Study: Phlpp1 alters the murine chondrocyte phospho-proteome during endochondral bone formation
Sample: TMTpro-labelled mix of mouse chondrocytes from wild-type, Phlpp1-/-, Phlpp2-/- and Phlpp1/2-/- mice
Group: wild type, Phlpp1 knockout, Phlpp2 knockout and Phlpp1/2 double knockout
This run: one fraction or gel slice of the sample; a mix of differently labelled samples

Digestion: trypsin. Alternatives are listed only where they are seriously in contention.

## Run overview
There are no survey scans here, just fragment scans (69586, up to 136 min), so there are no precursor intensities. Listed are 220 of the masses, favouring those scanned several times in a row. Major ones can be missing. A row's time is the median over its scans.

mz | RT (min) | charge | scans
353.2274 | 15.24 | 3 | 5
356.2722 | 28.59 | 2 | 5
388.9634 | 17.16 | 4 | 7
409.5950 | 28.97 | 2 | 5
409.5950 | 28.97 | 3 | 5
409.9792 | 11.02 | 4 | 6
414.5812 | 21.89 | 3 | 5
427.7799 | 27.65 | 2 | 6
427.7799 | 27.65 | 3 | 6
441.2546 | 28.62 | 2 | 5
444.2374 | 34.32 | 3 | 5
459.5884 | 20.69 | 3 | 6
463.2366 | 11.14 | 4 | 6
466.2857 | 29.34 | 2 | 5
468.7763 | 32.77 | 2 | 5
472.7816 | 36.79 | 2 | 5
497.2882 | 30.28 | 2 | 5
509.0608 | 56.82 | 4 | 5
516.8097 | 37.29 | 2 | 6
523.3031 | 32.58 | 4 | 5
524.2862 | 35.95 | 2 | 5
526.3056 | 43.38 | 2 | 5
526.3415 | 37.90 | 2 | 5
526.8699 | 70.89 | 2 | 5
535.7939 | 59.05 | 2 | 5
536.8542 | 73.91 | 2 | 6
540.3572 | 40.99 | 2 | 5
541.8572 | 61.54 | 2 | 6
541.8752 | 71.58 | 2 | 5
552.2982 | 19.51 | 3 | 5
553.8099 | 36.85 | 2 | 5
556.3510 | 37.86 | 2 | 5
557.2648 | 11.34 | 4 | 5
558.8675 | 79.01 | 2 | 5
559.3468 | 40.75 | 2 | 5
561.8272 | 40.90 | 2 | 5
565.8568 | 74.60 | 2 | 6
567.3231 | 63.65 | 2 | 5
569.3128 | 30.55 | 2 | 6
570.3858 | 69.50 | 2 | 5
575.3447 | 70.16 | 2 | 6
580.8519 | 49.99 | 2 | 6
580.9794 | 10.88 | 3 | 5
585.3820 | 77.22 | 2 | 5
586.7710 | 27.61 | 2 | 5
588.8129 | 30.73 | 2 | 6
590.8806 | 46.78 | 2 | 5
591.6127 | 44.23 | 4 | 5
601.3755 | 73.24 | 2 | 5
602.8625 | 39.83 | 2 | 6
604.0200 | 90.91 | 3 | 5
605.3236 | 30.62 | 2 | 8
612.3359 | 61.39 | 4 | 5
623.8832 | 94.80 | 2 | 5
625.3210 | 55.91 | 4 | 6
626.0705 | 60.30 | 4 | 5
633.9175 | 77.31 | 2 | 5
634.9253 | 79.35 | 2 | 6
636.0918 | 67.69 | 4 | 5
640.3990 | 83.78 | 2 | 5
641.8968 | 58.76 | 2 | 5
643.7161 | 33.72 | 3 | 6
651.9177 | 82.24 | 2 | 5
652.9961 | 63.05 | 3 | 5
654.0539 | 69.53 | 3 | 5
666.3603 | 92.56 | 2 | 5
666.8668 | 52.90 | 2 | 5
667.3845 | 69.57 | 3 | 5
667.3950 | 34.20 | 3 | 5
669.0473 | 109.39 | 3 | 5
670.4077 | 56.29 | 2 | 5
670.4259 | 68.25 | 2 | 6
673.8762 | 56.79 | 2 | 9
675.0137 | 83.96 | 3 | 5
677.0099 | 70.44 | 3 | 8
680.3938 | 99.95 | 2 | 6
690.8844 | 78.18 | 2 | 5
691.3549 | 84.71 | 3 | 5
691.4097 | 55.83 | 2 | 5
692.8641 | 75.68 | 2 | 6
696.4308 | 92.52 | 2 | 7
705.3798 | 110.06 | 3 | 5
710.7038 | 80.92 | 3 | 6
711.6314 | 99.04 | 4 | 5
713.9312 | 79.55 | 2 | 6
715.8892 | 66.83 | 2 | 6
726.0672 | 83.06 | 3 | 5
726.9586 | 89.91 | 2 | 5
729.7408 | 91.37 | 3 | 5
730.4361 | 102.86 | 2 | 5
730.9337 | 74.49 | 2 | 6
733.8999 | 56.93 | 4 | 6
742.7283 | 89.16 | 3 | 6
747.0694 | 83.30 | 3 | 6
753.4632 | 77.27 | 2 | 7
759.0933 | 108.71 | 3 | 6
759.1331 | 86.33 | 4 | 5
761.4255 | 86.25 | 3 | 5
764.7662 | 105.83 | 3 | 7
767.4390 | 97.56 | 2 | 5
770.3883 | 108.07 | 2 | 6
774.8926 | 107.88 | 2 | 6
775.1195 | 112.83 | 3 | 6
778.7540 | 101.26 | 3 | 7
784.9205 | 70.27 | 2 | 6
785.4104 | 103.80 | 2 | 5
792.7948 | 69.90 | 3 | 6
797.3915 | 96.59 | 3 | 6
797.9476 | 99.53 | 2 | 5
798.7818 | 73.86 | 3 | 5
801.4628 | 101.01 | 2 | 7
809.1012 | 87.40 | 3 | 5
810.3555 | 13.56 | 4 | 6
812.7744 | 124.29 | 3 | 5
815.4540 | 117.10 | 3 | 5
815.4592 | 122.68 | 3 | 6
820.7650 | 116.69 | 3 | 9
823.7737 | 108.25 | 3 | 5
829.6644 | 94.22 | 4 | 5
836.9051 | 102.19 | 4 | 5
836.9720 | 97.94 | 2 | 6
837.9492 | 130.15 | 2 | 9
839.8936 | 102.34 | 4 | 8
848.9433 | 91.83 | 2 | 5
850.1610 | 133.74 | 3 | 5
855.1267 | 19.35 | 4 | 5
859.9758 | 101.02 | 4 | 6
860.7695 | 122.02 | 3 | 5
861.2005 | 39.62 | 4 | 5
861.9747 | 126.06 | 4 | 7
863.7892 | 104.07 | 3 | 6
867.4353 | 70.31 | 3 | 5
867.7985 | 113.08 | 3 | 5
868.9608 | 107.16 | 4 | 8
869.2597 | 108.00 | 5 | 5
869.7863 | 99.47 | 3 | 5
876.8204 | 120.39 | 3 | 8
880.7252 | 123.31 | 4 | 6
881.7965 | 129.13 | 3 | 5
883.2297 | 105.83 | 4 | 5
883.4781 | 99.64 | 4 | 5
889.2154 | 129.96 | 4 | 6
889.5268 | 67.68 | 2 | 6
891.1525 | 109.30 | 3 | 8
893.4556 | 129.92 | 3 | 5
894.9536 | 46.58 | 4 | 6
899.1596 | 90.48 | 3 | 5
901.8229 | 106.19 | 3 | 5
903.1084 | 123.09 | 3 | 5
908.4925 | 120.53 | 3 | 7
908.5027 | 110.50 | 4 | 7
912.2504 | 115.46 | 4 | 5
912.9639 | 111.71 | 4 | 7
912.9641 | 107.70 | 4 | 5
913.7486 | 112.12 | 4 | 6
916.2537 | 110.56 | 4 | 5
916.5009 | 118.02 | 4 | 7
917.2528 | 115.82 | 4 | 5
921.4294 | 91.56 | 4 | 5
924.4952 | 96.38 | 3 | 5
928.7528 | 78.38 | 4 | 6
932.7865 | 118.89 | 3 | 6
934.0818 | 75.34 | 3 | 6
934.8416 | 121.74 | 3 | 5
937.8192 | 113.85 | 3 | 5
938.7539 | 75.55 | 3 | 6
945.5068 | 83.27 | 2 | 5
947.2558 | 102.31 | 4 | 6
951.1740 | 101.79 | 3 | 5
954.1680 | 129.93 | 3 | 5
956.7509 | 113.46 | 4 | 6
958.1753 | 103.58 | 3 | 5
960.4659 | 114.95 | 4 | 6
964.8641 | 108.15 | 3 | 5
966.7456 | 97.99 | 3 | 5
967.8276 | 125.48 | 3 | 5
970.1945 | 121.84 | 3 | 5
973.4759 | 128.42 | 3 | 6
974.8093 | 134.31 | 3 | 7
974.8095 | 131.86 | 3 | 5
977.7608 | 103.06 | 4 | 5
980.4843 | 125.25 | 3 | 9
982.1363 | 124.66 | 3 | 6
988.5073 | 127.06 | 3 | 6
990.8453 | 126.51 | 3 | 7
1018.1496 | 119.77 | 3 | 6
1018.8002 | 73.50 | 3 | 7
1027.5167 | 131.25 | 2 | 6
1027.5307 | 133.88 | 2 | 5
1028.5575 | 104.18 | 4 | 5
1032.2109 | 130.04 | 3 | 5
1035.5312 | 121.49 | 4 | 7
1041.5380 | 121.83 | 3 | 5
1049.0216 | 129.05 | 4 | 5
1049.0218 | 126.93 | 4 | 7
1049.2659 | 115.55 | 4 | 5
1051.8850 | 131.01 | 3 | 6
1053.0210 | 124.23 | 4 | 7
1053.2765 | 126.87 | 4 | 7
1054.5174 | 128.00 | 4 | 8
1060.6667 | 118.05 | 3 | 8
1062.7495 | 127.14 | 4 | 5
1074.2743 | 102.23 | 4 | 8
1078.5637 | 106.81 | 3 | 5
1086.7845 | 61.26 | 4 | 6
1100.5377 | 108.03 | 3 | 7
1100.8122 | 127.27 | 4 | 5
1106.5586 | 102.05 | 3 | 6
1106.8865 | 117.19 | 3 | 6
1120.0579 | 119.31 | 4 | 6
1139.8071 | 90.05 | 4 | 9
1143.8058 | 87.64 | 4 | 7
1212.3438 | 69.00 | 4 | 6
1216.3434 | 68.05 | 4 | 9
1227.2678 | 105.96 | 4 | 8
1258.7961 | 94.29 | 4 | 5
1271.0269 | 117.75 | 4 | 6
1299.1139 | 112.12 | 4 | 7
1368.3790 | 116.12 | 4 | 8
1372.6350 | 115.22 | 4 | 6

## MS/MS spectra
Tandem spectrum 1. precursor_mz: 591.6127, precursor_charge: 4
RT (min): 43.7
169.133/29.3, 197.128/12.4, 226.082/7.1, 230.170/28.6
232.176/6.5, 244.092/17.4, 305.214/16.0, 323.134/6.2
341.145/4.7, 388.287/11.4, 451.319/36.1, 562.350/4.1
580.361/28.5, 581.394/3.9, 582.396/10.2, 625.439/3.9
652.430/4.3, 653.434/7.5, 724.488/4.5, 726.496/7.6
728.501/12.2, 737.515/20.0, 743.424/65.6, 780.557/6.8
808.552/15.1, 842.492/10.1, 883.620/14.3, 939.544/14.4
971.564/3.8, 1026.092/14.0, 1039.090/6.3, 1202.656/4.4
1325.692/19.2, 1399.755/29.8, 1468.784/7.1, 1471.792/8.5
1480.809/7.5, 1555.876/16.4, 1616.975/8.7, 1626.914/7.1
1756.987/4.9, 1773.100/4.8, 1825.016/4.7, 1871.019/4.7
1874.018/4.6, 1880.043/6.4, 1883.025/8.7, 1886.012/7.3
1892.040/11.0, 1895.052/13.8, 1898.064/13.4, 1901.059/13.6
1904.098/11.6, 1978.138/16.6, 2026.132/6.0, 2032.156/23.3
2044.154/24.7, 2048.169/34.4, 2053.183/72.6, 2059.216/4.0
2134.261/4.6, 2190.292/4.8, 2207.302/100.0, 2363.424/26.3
Peak assignments: 451.319 y1+, 883.620 y2+, 1555.876 y8+, 1626.914 y9+, 737.515 b1+, 808.552 b2+, 1480.809 b8+, 780.557 a2+, 2363.424 prec+, 305.214 intact tag
Match: [+304.2071]-K[+304.2071]APTTEEDK[+304.2071]K[+304.2071]
ID confidence: very likely
Protein: Eukaryotic translation initiation factor 3 subunit C (Eif3c, Q8R1B4)

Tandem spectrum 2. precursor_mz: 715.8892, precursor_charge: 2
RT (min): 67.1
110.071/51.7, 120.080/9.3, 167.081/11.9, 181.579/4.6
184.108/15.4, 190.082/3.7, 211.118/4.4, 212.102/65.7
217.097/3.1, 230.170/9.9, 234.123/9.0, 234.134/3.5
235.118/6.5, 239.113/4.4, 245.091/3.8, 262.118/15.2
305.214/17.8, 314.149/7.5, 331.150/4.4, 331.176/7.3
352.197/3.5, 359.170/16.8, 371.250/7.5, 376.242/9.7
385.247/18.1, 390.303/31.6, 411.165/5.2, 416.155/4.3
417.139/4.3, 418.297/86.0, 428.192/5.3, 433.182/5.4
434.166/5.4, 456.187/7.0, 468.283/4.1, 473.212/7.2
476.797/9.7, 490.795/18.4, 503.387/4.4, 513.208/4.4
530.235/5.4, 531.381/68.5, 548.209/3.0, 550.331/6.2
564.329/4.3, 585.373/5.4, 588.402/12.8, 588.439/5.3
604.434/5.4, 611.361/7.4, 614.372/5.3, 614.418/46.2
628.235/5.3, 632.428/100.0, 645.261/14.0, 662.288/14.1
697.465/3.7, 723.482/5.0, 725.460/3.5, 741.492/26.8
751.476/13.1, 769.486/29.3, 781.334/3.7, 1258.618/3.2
Peak assignments: 190.082 y2+, 662.288 y6+, 418.297 b1+, 531.381 b2+, 632.428 b3+, 769.486 b4+, 490.795 b6++, 564.329 b7++, 433.182 y4-H2O+, 434.166 y4-NH3+, 548.209 y5-NH3+, 645.261 y6-NH3+, 614.418 b3-H2O+, 751.476 b4-H2O+, 390.303 a1+, 503.387 a2+, 604.434 a3+, 741.492 a4+, 184.108 internal-PN-CO, 211.118 internal-TH-CO, 212.102 internal-PN, 234.123 internal-NF-CO, 235.118 internal-HP, 239.113 internal-TH, 262.118 internal-NF, 352.197 internal-ITH, 359.170 internal-PNF, 473.212 internal-PNFN, 530.235 internal-PNFNG, 110.071 immonium H, 120.080 immonium F, 305.214 intact tag
Match: [+304.2071]-IITHPNFNGN
ID confidence: near certain
Protein: Trypsin (P00761, Sus scrofa), a common contaminant

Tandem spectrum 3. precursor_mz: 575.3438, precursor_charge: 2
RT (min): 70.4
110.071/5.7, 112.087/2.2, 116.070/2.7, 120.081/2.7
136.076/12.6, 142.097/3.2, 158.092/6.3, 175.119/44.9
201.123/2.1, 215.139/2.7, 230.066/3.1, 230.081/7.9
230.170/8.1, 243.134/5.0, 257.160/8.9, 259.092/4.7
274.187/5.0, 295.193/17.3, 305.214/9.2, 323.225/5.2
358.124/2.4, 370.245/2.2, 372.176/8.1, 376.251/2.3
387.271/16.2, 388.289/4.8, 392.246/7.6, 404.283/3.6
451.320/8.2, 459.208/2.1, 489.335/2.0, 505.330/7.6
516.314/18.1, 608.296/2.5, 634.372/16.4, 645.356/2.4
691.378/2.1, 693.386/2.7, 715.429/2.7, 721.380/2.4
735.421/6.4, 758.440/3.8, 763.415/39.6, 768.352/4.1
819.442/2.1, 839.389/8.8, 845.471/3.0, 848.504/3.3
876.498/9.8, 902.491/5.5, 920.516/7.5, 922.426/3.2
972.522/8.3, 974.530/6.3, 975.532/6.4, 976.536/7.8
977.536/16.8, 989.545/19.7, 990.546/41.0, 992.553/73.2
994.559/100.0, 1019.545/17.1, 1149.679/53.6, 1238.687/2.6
Peak assignments: 175.119 y1+, 274.187 y2+, 387.271 y3+, 516.314 y4+, 645.356 y5+, 758.440 y6+, 392.246 b1+, 505.330 b2+, 634.372 b3+, 763.415 b4+, 876.498 b5+, 158.092 y1-NH3+, 257.160 y2-NH3+, 370.245 y3-NH3+, 735.421 a4+, 848.504 a5+, 1149.679 prec+, 372.176 internal-IEE, 112.087 immonium R-NH3, 305.214 intact tag
Match: [+304.2071]-SIEEIVR
ID confidence: near certain
Protein: Flap endonuclease 1 (Fen1, P39749)

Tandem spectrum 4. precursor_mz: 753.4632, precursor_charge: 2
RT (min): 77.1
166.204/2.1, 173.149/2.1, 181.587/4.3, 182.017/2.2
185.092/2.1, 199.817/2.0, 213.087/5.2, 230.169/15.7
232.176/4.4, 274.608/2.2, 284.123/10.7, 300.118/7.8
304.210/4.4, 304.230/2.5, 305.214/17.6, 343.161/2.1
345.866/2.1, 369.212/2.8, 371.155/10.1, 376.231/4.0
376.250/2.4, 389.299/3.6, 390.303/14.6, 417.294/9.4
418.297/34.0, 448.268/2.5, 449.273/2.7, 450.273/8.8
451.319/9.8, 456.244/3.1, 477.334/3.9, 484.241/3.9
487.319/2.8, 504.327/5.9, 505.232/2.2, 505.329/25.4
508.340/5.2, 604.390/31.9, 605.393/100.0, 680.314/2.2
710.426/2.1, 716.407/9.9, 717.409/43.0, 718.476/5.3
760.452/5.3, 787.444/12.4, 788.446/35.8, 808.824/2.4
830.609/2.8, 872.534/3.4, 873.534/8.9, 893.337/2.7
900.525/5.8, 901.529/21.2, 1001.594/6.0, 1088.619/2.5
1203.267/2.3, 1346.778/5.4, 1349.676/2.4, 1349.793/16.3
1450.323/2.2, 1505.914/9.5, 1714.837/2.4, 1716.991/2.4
Peak assignments: 451.319 y1+, 508.340 y2+, 605.393 y3+, 718.476 y4+, 1001.594 y7+, 1088.619 y8+, 418.297 b1+, 505.329 b2+, 717.409 b4+, 788.446 b5+, 901.529 b6+, 487.319 b2-H2O+, 390.303 a1+, 477.334 a2+, 760.452 a5+, 873.534 a6+, 1505.914 prec+, 185.092 internal-SP, 213.087 internal-PD, 284.123 internal-PDA, 300.118 internal-SPD, 371.155 internal-SPDA, 305.214 intact tag
Match: [+304.2071]-LSPDAIPGK[+304.2071]
ID confidence: near certain
Protein: Fatty acid synthase (Fasn, P19096)

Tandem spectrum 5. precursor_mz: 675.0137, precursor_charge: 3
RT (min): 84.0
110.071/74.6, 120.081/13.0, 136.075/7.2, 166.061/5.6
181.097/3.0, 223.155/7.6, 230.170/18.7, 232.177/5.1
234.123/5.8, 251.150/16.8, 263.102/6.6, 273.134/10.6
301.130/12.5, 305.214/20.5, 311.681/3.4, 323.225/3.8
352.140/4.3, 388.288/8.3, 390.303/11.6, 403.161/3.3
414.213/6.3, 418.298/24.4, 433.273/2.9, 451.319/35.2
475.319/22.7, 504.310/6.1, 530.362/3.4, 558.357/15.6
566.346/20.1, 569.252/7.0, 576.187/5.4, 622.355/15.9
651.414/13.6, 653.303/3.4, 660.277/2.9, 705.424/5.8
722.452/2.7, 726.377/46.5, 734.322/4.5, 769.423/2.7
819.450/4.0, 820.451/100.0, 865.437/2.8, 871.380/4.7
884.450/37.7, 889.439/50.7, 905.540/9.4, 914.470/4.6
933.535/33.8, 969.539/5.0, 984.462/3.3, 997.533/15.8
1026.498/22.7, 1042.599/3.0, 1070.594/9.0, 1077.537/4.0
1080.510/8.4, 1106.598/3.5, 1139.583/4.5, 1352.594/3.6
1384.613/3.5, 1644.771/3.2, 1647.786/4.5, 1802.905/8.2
Peak assignments: 451.319 y1+, 566.346 y2+, 726.377 y3+, 889.439 y4+, 1026.498 y5+, 1139.583 y6+, 418.298 b1+, 475.319 b2+, 622.355 b3+, 769.423 b4+, 884.450 b5+, 997.533 b6+, 558.357 b3-CH4SO+, 705.424 b4-CH4SO+, 820.451 b5-CH4SO+, 933.535 b6-CH4SO+, 1070.594 b7-CH4SO+, 390.303 a1+, 969.539 a6+, 223.155 internal-LH-CO, 251.150 internal-LH, 263.102 internal-FD, 273.134 internal-HY-CO, 301.130 internal-HY, 414.213 internal-LHY, 576.187 internal-HYC[+57.0215]D, 110.071 immonium H, 120.081 immonium F, 136.075 immonium Y, 305.214 intact tag
Match: [+304.2071]-LGM[+15.9949]FDLHYC[+57.0215]DK[+304.2071]
ID confidence: near certain
Protein: Alpha-1-antiproteinase (SERPINA1, P34955, Bos taurus), a common contaminant

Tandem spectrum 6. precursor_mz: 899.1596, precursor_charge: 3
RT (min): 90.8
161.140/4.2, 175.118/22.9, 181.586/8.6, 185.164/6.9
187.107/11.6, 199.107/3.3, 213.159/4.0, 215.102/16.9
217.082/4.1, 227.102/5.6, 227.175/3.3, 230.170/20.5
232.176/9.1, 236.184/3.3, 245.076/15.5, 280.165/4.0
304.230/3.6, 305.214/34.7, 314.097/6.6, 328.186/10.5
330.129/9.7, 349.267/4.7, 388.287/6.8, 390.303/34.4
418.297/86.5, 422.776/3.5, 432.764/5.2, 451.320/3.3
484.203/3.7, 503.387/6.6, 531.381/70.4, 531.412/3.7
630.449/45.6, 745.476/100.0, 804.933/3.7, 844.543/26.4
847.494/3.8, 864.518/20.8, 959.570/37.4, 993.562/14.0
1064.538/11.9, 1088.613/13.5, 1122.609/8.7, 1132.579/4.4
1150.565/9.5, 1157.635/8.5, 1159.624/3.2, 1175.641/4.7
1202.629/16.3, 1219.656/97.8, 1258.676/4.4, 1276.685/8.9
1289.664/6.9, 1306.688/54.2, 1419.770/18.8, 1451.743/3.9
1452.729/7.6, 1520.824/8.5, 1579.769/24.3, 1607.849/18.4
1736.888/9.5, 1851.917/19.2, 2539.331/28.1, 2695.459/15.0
Peak assignments: 175.118 y1+, 864.518 y4+, 432.764 y4++, 993.562 y5+, 1122.609 y6+, 1219.656 y7+, 1306.688 y8+, 1419.770 y9+, 1520.824 y10+, 1607.849 y11+, 1736.888 y12+, 1851.917 y13+, 418.297 b1+, 531.381 b2+, 630.449 b3+, 745.476 b4+, 844.543 b5+, 959.570 b6+, 1088.613 b7+, 1175.641 b8+, 1276.685 b9+, 847.494 y4-NH3+, 1202.629 y7-NH3+, 1289.664 y8-NH3+, 1157.635 b8-H2O+, 1258.676 b9-H2O+, 390.303 a1+, 503.387 a2+, 2695.459 prec+, 185.164 internal-LV-CO, 187.107 internal-VD-CO, 199.107 internal-PE-CO, 213.159 internal-LV, 215.102 internal-VD, 217.082 internal-ES, 227.102 internal-PE, 245.076 internal-DE, 328.186 internal-LVD, 330.129 internal-DVD, 484.203 internal-PEEQ, 305.214 intact tag
Match: [+304.2071]-LLVDVDESTLSPEEQK[+304.2071]ER
ID confidence: near certain
Protein: Splicing factor 3B subunit 1 (Sf3b1, Q99NB9)

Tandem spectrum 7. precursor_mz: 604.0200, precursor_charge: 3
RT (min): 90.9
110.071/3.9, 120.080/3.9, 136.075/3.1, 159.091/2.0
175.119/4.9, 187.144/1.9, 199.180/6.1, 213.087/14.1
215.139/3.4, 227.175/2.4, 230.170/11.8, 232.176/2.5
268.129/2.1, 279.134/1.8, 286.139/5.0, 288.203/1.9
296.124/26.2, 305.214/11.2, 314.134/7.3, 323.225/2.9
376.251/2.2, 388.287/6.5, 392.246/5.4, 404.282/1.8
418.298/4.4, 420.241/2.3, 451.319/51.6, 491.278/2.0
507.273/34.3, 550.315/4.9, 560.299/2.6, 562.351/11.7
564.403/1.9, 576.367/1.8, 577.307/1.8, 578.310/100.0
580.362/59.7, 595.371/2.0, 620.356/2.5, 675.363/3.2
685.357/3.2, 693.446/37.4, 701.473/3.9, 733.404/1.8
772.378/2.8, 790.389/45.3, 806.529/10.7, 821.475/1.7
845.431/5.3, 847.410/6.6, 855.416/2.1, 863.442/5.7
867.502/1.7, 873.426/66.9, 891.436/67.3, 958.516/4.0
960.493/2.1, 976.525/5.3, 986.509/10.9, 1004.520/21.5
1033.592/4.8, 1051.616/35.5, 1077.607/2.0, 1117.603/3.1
Peak assignments: 451.319 y1+, 580.362 y2+, 693.446 y3+, 806.529 y4+, 392.246 b1+, 507.273 b2+, 578.310 b3+, 675.363 b4+, 790.389 b5+, 891.436 b6+, 1004.520 b7+, 1117.603 b8+, 562.351 y2-H2O+, 560.299 b3-H2O+, 772.378 b5-H2O+, 873.426 b6-H2O+, 986.509 b7-H2O+, 550.315 a3+, 863.442 a6+, 976.525 a7+, 187.144 internal-TL-CO, 199.180 internal-LL-CO, 213.087 internal-PD, 215.139 internal-TL, 227.175 internal-LL, 296.124 internal-PDT-H2O, 314.134 internal-PDT, 305.214 intact tag
Match: [+304.2071]-SDAPDTLLLEK[+304.2071]
ID confidence: near certain
Protein: Geranylgeranyl transferase type-2 subunit beta (Rabggtb, P53612)

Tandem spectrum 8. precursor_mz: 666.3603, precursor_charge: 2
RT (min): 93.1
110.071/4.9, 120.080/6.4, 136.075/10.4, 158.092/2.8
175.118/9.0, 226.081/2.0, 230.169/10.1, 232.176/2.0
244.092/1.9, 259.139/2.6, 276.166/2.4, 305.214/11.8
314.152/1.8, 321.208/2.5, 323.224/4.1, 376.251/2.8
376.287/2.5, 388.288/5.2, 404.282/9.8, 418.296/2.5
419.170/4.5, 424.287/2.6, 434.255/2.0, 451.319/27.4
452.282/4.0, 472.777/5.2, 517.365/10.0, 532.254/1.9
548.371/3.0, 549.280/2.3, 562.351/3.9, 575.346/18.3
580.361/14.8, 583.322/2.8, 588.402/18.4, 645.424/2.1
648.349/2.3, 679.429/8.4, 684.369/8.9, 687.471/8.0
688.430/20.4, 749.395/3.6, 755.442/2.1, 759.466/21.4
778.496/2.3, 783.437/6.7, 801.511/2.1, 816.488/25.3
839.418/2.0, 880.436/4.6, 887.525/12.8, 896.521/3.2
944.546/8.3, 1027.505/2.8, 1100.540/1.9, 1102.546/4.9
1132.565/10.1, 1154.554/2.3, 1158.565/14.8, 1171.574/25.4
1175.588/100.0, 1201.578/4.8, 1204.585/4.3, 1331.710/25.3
Peak assignments: 175.118 y1+, 276.166 y2+, 549.280 y4+, 648.349 y5+, 749.395 y6+, 880.436 y7+, 452.282 b1+, 583.322 b2+, 684.369 b3+, 783.437 b4+, 896.521 b5+, 158.092 y1-NH3+, 259.139 y2-NH3+, 419.170 y3-NH3+, 532.254 y4-NH3+, 424.287 a1+, 755.442 a4+, 1331.710 prec+, 120.080 immonium F, 305.214 intact tag
Match: [+304.2071]-FMTVLC[+57.0215]TR
ID confidence: very likely
Protein: Annexin A6 (Anxa6, P14824)

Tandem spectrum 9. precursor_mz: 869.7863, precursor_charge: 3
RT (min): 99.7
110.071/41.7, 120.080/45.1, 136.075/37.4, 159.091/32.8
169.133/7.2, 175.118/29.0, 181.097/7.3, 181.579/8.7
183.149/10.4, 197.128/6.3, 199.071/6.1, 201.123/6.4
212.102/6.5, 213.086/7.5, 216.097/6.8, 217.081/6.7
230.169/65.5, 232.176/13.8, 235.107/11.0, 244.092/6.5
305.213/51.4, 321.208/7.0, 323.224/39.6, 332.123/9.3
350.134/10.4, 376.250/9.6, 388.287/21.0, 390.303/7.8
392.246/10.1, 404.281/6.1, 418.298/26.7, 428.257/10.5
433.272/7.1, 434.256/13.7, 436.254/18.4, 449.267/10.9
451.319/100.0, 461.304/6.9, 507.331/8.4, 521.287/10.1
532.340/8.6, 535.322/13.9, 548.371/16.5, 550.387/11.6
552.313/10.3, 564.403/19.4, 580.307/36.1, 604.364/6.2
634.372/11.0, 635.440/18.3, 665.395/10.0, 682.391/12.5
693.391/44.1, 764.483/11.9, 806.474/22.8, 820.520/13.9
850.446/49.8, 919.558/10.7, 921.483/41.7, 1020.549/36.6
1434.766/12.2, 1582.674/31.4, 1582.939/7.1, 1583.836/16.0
Peak assignments: 451.319 y1+, 564.403 y2+, 635.440 y3+, 764.483 y4+, 434.256 b1+, 521.287 b2+, 634.372 b3+, 850.446 b5+, 921.483 b6+, 1020.549 b7+, 136.075 immonium Y, 159.091 immonium W, 305.213 intact tag
Match: [+304.2071]-ESITDAVWGSESNYEAIK[+304.2071]
ID confidence: near certain
Protein: Nuclear pore complex protein Nup133 (Nup133, Q8R0G9)

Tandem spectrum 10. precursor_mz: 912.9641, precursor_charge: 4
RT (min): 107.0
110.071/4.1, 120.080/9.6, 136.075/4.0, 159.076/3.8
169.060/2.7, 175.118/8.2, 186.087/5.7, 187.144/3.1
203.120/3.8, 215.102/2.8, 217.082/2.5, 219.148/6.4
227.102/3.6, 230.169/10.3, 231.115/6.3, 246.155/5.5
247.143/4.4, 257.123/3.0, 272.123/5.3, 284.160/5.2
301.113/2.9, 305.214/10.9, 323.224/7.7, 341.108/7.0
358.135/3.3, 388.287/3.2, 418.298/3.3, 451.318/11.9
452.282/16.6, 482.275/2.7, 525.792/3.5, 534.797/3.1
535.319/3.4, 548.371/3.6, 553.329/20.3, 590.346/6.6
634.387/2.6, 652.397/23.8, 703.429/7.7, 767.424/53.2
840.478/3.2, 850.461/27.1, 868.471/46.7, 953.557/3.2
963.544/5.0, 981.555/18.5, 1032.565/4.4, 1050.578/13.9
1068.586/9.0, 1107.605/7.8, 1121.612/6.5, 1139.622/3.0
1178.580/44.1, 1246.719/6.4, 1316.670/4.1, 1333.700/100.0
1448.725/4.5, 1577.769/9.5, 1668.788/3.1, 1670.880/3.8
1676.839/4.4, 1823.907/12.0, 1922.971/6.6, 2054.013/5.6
Peak assignments: 175.118 y1+, 246.155 y2+, 1050.578 y6+, 525.792 y6++, 1107.605 y7+, 1333.700 y9+, 1448.725 y10+, 1577.769 y11+, 1676.839 y12+, 1823.907 y13+, 1922.971 y14+, 2054.013 y15+, 452.282 b1+, 553.329 b2+, 652.397 b3+, 767.424 b4+, 868.471 b5+, 981.555 b6+, 1068.586 b7+, 1139.622 b8+, 1032.565 y6-H2O+, 1316.670 y9-NH3+, 535.319 b2-H2O+, 634.387 b3-H2O+, 850.461 b5-H2O+, 963.544 b6-H2O+, 1121.612 b8-H2O+, 840.478 a5+, 953.557 a6+, 159.076 internal-SA, 186.087 internal-GQ, 203.120 internal-VM-CO, 215.102 internal-VD, 217.082 internal-DT, 219.148 internal-VF-CO, 227.102 internal-PE, 231.115 internal-VM, 247.143 internal-VF, 257.123 internal-AGQ, 272.123 internal-GDV, 301.113 internal-QGD, 358.135 internal-GQGD, 120.080 immonium F, 305.214 intact tag
Match: [+304.2071]-FTVDTISAGQGDVMVFVEDPEGNK[+304.2071]EEAR
ID confidence: near certain
Protein: Filamin-B (Flnb, Q80X90)

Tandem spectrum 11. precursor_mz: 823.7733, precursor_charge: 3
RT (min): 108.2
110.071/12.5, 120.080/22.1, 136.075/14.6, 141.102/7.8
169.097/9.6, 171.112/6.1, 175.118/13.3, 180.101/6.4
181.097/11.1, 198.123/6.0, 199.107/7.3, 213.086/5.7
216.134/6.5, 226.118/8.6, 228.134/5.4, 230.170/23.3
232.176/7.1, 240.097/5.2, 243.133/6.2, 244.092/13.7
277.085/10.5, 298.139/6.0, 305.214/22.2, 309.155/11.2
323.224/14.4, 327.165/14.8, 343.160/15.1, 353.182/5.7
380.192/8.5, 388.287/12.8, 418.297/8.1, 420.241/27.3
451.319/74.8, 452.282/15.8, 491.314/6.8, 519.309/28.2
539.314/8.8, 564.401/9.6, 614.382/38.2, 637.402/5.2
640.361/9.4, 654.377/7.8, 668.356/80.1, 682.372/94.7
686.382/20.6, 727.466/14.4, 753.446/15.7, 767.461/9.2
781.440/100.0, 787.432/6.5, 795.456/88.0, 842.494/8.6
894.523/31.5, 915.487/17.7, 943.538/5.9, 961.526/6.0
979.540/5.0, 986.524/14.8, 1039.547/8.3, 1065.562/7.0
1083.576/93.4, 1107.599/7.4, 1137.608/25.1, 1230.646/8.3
Peak assignments: 451.319 y1+, 614.382 y2+, 727.466 y3+, 842.494 y4+, 943.538 y5+, 420.241 b1+, 519.309 b2+, 682.372 b3+, 795.456 b4+, 894.523 b5+, 1137.608 b7+, 491.314 a2+, 654.377 a3+, 767.461 a4+, 343.160 internal-VQD, 136.075 immonium Y, 305.214 intact tag
Match: [+304.2071]-DVYIVQDLM[+15.9949]ETDLYK[+304.2071]
ID confidence: near certain
Protein: Mitogen-activated protein kinase 1 (Mapk1, P63085) (or a close relative)

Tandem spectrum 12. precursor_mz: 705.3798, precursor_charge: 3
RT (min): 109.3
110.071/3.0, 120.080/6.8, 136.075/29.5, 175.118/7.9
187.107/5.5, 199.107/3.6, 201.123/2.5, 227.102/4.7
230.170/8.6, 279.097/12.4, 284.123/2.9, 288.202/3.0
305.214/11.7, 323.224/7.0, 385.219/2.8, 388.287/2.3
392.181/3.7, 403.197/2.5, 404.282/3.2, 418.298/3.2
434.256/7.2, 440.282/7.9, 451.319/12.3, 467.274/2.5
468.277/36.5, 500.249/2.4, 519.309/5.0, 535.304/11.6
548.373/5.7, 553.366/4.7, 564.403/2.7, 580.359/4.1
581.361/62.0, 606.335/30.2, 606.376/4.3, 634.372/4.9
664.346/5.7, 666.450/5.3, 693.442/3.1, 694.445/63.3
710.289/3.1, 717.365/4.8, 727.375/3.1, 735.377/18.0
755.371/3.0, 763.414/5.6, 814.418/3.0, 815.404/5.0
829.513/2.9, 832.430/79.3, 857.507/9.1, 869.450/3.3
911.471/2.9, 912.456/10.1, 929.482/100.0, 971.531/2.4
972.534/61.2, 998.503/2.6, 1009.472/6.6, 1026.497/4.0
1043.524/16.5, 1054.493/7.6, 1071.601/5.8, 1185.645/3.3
Peak assignments: 175.118 y1+, 288.202 y2+, 606.335 y5+, 735.377 y6+, 832.430 y7+, 929.482 y8+, 1043.524 y9+, 468.277 b1+, 581.361 b2+, 694.445 b3+, 857.507 b4+, 972.534 b5+, 1071.601 b6+, 1185.645 b7+, 385.219 y3-NH3+, 717.365 y6-H2O+, 814.418 y7-H2O+, 815.404 y7-NH3+, 911.471 y8-H2O+, 912.456 y8-NH3+, 1026.497 y9-NH3+, 440.282 a1+, 553.366 a2+, 666.450 a3+, 829.513 a4+, 199.107 internal-PE-CO, 227.102 internal-PE, 279.097 internal-YD, 284.123 internal-PEG, 392.181 internal-LYD, 120.080 immonium F, 136.075 immonium Y, 305.214 intact tag
Match: [+304.2071]-YLLYDVNPPEGFNLR
ID confidence: near certain
Protein: GDP-fucose protein O-fucosyltransferase 2 (Pofut2, Q8VHI3)

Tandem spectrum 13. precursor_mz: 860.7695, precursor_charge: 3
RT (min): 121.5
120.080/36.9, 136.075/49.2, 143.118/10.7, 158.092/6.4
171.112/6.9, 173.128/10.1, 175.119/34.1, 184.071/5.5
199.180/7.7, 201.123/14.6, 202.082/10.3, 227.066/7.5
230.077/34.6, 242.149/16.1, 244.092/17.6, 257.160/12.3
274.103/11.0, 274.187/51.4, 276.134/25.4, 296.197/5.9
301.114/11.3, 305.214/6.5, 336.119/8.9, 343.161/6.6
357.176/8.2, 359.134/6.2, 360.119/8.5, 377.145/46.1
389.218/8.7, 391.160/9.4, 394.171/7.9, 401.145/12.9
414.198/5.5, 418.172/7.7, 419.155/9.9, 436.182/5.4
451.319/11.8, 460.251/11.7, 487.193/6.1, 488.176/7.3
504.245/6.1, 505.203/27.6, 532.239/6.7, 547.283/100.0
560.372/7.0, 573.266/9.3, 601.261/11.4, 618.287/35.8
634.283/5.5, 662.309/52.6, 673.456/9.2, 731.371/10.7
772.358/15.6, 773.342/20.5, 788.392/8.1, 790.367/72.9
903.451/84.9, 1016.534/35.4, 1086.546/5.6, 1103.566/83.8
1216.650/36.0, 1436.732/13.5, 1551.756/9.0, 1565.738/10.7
Peak assignments: 175.119 y1+, 274.187 y2+, 460.251 y4+, 547.283 y5+, 662.309 y6+, 790.367 y7+, 903.451 y8+, 1016.534 y9+, 1103.566 y10+, 1216.650 y11+, 1436.732 y13+, 1551.756 y14+, 230.077 b2+, 377.145 b3+, 505.203 b4+, 618.287 b5+, 731.371 b6+, 788.392 b7+, 158.092 y1-NH3+, 257.160 y2-NH3+, 772.358 y7-H2O+, 773.342 y7-NH3+, 1086.546 y10-NH3+, 359.134 b3-H2O+, 360.119 b3-NH3+, 487.193 b4-H2O+, 488.176 b4-NH3+, 601.261 b5-NH3+, 202.082 a2+, 143.118 internal-IG-CO, 171.112 internal-IG, 173.128 internal-LS-CO, 201.123 internal-LS, 242.149 internal-QL, 244.092 internal-QD, 274.103 internal-SGE, 276.134 internal-FQ, 301.114 internal-QDG, 336.119 internal-DGY, 357.176 internal-IQD, 389.218 internal-FQL, 391.160 internal-DFQ, 414.198 internal-GIQD, 504.245 internal-DFQL, 120.080 immonium F, 136.075 immonium Y
Match: NDFQLIGIQDGYLSLLQDSGEVR
ID confidence: near certain
Protein: Eukaryotic translation initiation factor 5A-1 (Eif5a, P63242)

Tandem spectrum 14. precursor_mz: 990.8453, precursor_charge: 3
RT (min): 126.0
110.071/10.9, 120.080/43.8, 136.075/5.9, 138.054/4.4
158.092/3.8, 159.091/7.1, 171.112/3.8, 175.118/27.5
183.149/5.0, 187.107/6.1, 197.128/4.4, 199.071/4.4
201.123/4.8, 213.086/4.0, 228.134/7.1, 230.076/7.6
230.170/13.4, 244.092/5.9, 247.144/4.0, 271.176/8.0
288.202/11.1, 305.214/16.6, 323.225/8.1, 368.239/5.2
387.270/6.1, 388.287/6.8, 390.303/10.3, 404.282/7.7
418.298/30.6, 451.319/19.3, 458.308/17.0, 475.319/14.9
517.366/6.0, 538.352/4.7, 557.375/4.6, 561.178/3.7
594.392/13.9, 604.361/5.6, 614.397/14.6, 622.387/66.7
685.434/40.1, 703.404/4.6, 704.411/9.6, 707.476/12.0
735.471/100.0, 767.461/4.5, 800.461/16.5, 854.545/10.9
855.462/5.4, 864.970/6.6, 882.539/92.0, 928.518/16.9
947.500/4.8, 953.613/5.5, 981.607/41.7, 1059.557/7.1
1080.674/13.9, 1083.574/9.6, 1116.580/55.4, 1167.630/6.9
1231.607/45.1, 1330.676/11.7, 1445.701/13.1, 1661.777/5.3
Peak assignments: 175.118 y1+, 288.202 y2+, 387.270 y3+, 458.308 y4+, 557.375 y5+, 614.397 y6+, 685.434 y7+, 800.461 y8+, 928.518 y9+, 1059.557 y10+, 1116.580 y11+, 1231.607 y12+, 1330.676 y13+, 1445.701 y14+, 1661.777 y16+, 418.298 b1+, 475.319 b2+, 622.387 b3+, 735.471 b4+, 882.539 b5+, 981.607 b6+, 1080.674 b7+, 158.092 y1-NH3+, 271.176 y2-NH3+, 390.303 a1+, 594.392 a3+, 707.476 a4+, 854.545 a5+, 953.613 a6+, 171.112 internal-VA, 228.134 internal-AGV, 230.076 internal-ND, 244.092 internal-QD, 247.144 internal-FV, 120.080 immonium F, 305.214 intact tag
Match: [+304.2071]-IGFIFVVNDSEDVDGMQDAGVAVLR
ID confidence: near certain
Protein: UDP-glucose:glycoprotein glucosyltransferase 1 (Uggt1, Q6P5E4)

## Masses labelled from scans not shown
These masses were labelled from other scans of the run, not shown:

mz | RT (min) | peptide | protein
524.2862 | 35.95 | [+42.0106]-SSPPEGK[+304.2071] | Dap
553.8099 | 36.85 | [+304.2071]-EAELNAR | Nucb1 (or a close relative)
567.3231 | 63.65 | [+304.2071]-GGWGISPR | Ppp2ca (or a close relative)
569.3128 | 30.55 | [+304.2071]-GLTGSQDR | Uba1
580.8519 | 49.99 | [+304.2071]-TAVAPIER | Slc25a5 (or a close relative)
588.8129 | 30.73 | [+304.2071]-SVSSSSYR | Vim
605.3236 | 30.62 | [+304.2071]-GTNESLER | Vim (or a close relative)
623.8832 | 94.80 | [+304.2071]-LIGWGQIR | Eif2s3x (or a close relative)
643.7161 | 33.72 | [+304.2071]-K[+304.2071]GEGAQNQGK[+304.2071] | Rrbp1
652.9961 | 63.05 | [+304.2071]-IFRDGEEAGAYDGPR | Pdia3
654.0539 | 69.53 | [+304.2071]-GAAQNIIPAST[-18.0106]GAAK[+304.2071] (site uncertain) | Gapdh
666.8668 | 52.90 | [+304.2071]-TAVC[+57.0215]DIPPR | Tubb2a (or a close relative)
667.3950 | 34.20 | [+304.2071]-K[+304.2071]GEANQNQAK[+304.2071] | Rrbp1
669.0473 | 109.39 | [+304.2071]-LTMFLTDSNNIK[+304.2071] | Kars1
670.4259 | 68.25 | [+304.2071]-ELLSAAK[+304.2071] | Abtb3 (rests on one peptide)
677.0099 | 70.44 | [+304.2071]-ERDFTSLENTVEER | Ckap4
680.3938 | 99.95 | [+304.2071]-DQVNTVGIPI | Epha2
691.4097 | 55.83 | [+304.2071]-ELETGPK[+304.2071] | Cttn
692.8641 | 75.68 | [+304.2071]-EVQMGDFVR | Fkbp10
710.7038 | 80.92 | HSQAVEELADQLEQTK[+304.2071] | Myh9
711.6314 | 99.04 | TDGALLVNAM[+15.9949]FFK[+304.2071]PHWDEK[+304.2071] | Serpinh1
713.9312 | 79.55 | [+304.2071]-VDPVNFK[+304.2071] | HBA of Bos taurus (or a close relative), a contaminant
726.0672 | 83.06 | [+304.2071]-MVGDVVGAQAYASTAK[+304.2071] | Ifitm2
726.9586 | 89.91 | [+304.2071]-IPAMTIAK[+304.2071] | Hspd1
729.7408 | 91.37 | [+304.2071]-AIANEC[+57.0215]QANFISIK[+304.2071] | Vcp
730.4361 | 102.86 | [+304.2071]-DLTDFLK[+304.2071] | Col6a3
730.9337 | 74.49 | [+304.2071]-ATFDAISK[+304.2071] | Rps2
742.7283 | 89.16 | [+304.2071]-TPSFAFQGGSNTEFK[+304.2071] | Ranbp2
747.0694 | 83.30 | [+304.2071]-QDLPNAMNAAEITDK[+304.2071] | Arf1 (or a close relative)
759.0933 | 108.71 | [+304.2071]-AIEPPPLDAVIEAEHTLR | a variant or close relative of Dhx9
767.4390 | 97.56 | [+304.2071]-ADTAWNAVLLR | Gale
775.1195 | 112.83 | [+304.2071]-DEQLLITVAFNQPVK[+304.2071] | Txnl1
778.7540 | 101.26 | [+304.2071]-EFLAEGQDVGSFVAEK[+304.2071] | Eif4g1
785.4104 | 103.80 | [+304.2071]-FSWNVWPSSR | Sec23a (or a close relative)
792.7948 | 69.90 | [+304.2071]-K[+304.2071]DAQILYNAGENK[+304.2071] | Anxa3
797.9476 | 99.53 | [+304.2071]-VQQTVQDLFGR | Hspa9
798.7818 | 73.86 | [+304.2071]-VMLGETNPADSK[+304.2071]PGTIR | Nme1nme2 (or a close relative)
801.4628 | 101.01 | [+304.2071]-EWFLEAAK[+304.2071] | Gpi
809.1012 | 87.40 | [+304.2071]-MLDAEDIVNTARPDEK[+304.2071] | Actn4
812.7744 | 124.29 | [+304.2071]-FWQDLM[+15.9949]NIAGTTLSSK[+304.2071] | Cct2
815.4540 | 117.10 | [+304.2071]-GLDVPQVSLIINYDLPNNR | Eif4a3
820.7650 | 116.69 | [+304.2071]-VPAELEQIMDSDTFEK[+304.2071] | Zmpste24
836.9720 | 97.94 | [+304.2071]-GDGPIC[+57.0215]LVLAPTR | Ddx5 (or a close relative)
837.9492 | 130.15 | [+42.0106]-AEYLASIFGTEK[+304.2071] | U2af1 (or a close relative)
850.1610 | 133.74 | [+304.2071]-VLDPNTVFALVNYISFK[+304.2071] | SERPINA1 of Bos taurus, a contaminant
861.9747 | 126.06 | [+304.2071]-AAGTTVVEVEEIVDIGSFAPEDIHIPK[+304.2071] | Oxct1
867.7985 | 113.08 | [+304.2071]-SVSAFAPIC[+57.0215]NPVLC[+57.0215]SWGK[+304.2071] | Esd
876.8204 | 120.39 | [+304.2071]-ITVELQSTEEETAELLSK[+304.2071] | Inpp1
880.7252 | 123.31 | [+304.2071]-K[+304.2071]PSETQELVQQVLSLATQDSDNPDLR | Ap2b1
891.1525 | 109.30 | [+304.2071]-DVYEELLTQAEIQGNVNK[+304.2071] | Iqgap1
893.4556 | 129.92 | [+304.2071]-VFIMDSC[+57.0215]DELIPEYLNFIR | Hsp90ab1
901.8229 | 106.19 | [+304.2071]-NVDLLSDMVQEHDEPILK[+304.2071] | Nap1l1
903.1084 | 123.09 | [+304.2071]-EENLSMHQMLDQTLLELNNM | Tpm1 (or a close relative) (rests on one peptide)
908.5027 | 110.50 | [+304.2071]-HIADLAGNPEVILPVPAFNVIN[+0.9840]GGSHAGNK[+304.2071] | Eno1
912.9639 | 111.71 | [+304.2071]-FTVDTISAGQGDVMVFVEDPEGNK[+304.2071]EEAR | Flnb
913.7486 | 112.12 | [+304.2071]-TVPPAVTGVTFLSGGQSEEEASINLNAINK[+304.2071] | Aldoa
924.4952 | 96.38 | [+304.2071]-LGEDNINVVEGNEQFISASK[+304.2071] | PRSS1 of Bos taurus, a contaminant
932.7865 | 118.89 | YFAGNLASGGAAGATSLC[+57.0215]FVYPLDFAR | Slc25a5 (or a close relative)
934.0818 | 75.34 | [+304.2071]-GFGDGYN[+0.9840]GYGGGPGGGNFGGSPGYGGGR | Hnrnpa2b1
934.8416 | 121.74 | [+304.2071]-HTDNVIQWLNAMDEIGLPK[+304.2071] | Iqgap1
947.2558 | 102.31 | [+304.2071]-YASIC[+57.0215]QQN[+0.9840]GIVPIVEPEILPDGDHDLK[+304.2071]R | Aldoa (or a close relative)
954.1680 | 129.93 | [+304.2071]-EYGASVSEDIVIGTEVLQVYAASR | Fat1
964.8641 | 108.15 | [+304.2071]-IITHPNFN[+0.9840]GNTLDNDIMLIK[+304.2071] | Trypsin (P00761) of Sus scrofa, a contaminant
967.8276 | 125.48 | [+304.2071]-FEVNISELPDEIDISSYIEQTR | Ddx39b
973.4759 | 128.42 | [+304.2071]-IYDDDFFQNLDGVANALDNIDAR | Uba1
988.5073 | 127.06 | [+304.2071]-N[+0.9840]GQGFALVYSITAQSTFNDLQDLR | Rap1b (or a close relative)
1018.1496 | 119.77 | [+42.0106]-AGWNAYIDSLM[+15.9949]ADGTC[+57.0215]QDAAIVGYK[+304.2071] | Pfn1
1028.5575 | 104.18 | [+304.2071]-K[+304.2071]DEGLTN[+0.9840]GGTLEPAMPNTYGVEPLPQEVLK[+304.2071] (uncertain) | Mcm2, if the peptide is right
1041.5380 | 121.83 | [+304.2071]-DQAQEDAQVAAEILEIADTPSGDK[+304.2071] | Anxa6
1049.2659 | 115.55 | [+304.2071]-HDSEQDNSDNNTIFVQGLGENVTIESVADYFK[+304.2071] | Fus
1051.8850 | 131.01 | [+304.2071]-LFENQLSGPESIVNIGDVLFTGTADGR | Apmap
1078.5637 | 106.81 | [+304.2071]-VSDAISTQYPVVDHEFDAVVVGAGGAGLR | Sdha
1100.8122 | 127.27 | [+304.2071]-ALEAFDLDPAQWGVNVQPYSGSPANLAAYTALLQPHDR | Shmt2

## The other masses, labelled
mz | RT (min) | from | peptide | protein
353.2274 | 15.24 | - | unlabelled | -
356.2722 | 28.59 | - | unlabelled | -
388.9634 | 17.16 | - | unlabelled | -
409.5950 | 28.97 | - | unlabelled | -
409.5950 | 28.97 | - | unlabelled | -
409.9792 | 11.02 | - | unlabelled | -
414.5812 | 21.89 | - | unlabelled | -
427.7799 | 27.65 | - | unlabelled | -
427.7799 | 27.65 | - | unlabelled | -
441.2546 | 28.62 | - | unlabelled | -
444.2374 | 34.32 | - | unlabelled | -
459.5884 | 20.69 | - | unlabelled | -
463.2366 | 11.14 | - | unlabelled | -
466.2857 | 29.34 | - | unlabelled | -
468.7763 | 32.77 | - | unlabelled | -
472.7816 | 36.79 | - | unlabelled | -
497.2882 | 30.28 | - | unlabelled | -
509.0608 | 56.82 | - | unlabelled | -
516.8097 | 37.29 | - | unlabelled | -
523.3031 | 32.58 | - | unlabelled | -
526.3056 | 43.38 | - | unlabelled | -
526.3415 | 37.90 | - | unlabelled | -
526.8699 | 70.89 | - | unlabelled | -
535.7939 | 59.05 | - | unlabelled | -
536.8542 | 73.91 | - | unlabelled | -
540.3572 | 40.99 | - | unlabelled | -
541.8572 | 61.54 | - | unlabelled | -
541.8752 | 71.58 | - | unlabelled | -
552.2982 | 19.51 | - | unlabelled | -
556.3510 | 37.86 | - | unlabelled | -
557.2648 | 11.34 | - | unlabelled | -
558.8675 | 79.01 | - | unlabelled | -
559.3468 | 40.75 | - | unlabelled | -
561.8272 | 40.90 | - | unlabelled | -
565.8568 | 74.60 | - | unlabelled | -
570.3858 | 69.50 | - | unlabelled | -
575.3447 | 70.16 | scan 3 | [+304.2071]-SIEEIVR | Fen1
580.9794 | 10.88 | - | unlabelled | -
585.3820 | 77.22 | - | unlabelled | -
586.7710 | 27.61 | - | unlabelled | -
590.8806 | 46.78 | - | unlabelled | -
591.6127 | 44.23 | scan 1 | [+304.2071]-K[+304.2071]APTTEEDK[+304.2071]K[+304.2071] | Eif3c
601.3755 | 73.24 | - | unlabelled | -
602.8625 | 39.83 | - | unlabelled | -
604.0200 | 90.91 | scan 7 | [+304.2071]-SDAPDTLLLEK[+304.2071] | Rabggtb
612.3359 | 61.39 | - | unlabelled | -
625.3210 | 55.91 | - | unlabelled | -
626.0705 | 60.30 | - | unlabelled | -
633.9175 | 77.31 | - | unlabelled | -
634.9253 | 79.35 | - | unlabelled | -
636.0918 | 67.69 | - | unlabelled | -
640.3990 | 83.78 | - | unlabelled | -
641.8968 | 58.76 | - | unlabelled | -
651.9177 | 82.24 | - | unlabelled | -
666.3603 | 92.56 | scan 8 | [+304.2071]-FMTVLC[+57.0215]TR | Anxa6
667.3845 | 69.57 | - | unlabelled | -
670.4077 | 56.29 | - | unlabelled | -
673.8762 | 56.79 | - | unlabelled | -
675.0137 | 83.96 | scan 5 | [+304.2071]-LGM[+15.9949]FDLHYC[+57.0215]DK[+304.2071] | SERPINA1 of Bos taurus, a contaminant
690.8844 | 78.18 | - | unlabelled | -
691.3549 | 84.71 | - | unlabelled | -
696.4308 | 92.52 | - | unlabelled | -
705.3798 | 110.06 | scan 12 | [+304.2071]-YLLYDVNPPEGFNLR | Pofut2
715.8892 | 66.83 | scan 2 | [+304.2071]-IITHPNFNGN | Trypsin (P00761) of Sus scrofa, a contaminant
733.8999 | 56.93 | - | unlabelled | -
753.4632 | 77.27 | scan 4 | [+304.2071]-LSPDAIPGK[+304.2071] | Fasn
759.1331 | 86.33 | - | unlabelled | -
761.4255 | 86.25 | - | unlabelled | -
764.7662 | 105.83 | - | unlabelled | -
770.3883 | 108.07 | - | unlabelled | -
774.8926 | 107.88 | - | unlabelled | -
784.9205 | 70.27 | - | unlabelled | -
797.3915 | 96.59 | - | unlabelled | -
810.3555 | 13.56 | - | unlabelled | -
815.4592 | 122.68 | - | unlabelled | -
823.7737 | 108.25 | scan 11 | [+304.2071]-DVYIVQDLM[+15.9949]ETDLYK[+304.2071] | Mapk1 (or a close relative)
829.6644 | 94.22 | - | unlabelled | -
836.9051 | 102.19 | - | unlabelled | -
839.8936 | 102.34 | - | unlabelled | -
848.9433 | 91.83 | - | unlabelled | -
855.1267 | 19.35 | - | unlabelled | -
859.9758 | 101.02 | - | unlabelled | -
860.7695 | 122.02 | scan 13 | NDFQLIGIQDGYLSLLQDSGEVR | Eif5a
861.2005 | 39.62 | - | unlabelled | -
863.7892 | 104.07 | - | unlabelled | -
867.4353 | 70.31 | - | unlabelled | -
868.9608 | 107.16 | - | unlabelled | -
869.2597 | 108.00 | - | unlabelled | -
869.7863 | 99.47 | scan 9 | [+304.2071]-ESITDAVWGSESNYEAIK[+304.2071] | Nup133
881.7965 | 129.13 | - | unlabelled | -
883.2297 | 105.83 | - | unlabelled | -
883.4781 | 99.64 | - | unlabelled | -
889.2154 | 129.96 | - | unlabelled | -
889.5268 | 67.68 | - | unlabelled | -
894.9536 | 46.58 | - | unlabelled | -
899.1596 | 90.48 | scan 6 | [+304.2071]-LLVDVDESTLSPEEQK[+304.2071]ER | Sf3b1
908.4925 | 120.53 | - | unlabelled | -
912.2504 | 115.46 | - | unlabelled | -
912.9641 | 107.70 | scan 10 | [+304.2071]-FTVDTISAGQGDVMVFVEDPEGNK[+304.2071]EEAR | Flnb
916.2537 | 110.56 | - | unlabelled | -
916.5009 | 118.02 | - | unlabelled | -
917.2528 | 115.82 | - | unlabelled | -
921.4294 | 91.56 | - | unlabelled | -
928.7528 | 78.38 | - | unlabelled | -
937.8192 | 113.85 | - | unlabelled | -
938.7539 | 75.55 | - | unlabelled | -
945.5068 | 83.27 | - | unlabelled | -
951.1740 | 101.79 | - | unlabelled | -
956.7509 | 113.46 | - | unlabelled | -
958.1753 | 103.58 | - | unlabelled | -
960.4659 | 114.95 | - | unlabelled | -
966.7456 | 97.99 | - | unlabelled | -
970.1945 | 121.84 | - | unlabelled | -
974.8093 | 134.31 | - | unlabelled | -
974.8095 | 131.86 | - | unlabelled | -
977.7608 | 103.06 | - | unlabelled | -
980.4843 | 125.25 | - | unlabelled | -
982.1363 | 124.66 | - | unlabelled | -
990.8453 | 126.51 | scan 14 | [+304.2071]-IGFIFVVNDSEDVDGMQDAGVAVLR | Uggt1
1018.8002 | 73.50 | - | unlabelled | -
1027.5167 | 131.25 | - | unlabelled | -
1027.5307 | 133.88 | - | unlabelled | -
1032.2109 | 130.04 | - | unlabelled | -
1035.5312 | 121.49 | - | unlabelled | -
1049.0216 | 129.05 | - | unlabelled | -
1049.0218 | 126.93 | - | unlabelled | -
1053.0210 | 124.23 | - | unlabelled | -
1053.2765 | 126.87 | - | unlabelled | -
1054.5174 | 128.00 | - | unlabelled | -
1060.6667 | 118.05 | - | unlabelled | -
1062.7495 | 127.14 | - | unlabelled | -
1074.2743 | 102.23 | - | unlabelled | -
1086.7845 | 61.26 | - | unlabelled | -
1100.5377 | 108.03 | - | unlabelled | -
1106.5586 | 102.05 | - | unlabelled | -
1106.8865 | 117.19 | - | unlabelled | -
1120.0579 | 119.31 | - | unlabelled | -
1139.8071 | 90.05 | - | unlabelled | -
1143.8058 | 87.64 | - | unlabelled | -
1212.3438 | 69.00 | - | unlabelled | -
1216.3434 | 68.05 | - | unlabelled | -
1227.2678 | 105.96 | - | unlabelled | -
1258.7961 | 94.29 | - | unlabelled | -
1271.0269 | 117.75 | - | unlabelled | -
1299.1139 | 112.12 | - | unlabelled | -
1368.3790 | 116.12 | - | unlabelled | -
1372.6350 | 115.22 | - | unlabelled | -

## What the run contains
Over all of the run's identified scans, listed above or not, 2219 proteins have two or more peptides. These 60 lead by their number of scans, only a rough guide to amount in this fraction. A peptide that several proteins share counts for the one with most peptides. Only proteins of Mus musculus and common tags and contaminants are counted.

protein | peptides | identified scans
Actin, cytoplasmic 2 (Actg1, P63260) | 22 | 115
Myosin-9 (Myh9, Q8VDD5) | 41 | 100
Plectin (Plec, Q9QXS1) | 56 | 98
AHNAK nucleoprotein (Ahnak, E9Q616) | 58 | 96
Collagen alpha-3(VI) chain (Col6a3, E9PWQ3) | 46 | 95
Vimentin (Vim, P20152) | 32 | 92
Collagen alpha-1(II) chain (Col2a1, P28481) | 33 | 82
Fibronectin (Fn1, P11276) | 27 | 76
Alpha-enolase (Eno1, P17182) | 24 | 76
Heat shock cognate 71 kDa protein (Hspa8, P63017) | 27 | 75
Serpin H1 (Serpinh1, P19324) | 22 | 74
Ribosome-binding protein 1 (Rrbp1, Q99PL5) | 35 | 70
Filamin-B (Flnb, Q80X90) | 28 | 70
Endoplasmic reticulum chaperone BiP (Hspa5, P20029) | 21 | 69
Endoplasmin (Hsp90b1, P08113) | 25 | 67
Elongation factor 2 (Eef2, P58252) | 30 | 63
Cytoplasmic dynein 1 heavy chain 1 (Dync1h1, Q9JHU4) | 38 | 59
Protein disulfide-isomerase (P4hb, P09103) | 22 | 58
Keratin, type II cytoskeletal 1 (KRT1, P04264, Homo sapiens), a common contaminant | 26 | 57
Ubiquitin-ribosomal protein eS31 fusion protein (Rps27a, P62983) | 6 | 57
Pyruvate kinase PKM (Pkm, P52480) | 21 | 55
Glyceraldehyde-3-phosphate dehydrogenase (Gapdh, P16858) | 21 | 54
Filamin-A (Flna, Q8BTM8) | 27 | 52
Albumin (ALB, P02769, Bos taurus), a common contaminant | 24 | 51
Histone H4 (H4c1, P62806) | 11 | 50
Prolyl 4-hydroxylase subunit alpha-1 (P4ha1, Q60715) | 12 | 47
Vigilin (Hdlbp, Q8VDJ3) | 19 | 46
Ras GTPase-activating-like protein IQGAP1 (Iqgap1, Q9JKF1) | 18 | 46
Clathrin heavy chain 1 (Cltc, Q68FD5) | 16 | 46
Bifunctional 3'-phosphoadenosine 5'-phosphosulfate synthase 2 (Papss2, O88428) | 20 | 45
Protein disulfide-isomerase A3 (Pdia3, P27773) | 17 | 45
Transitional endoplasmic reticulum ATPase (Vcp, Q01853) | 22 | 42
Tubulin beta-2A chain (Tubb2a, Q7TMM9) | 15 | 42
Alpha-actinin-4 (Actn4, P57780) | 23 | 41
Calreticulin (Calr, P14211) | 17 | 41
Heat shock protein HSP 90-beta (Hsp90ab1, P11499) | 17 | 41
Elongation factor 1-alpha 1 (Eef1a1, P10126) | 14 | 41
60 kDa heat shock protein, mitochondrial (Hspd1, P63038) | 13 | 40
Eukaryotic initiation factor 4A-I (Eif4a1, P60843) | 14 | 39
Talin-1 (Tln1, P26039) | 26 | 38
Collagen alpha-1(XI) chain (Col11a1, Q61245) | 14 | 38
L-lactate dehydrogenase A chain (Ldha, P06151) | 18 | 37
Calnexin (Canx, P35564) | 10 | 37
Histone H2B type 1-C/E/G (H2bc4, Q6ZWY9) (or a close relative) | 9 | 37
14-3-3 protein epsilon (Ywhae, P62259) | 8 | 36
Alpha-2-macroglobulin (A2M, Q7SIH1, Bos taurus), a common contaminant | 16 | 35
Nucleolin (Ncl, P09405) | 18 | 34
Eukaryotic translation initiation factor 3 subunit A (Eif3a, P23116) | 19 | 33
Collagen alpha-1(VI) chain (Col6a1, Q04857) | 12 | 33
Nucleophosmin (Npm1, Q61937) | 12 | 33
T-complex protein 1 subunit epsilon (Cct5, P80316) | 11 | 33
T-complex protein 1 subunit eta (Cct7, P80313) | 14 | 32
Alpha-1-antiproteinase (SERPINA1, P34955, Bos taurus), a common contaminant | 12 | 32
Elongation factor 1-gamma (Eef1g, Q9D8N0) | 9 | 32
Polyadenylate-binding protein 1 (Pabpc1, P29341) | 18 | 31
Tubulin alpha-1A chain (Tuba1a, P68369) (or a close relative) | 13 | 31
Small ribosomal subunit protein uS3 (Rps3, P62908) | 12 | 31
Ubiquitin-like modifier-activating enzyme 1 (Uba1, Q02053) | 12 | 31
Annexin A6 (Anxa6, P14824) | 10 | 31
Spliceosome RNA helicase Ddx39b (Ddx39b, Q9Z1N5) | 9 | 30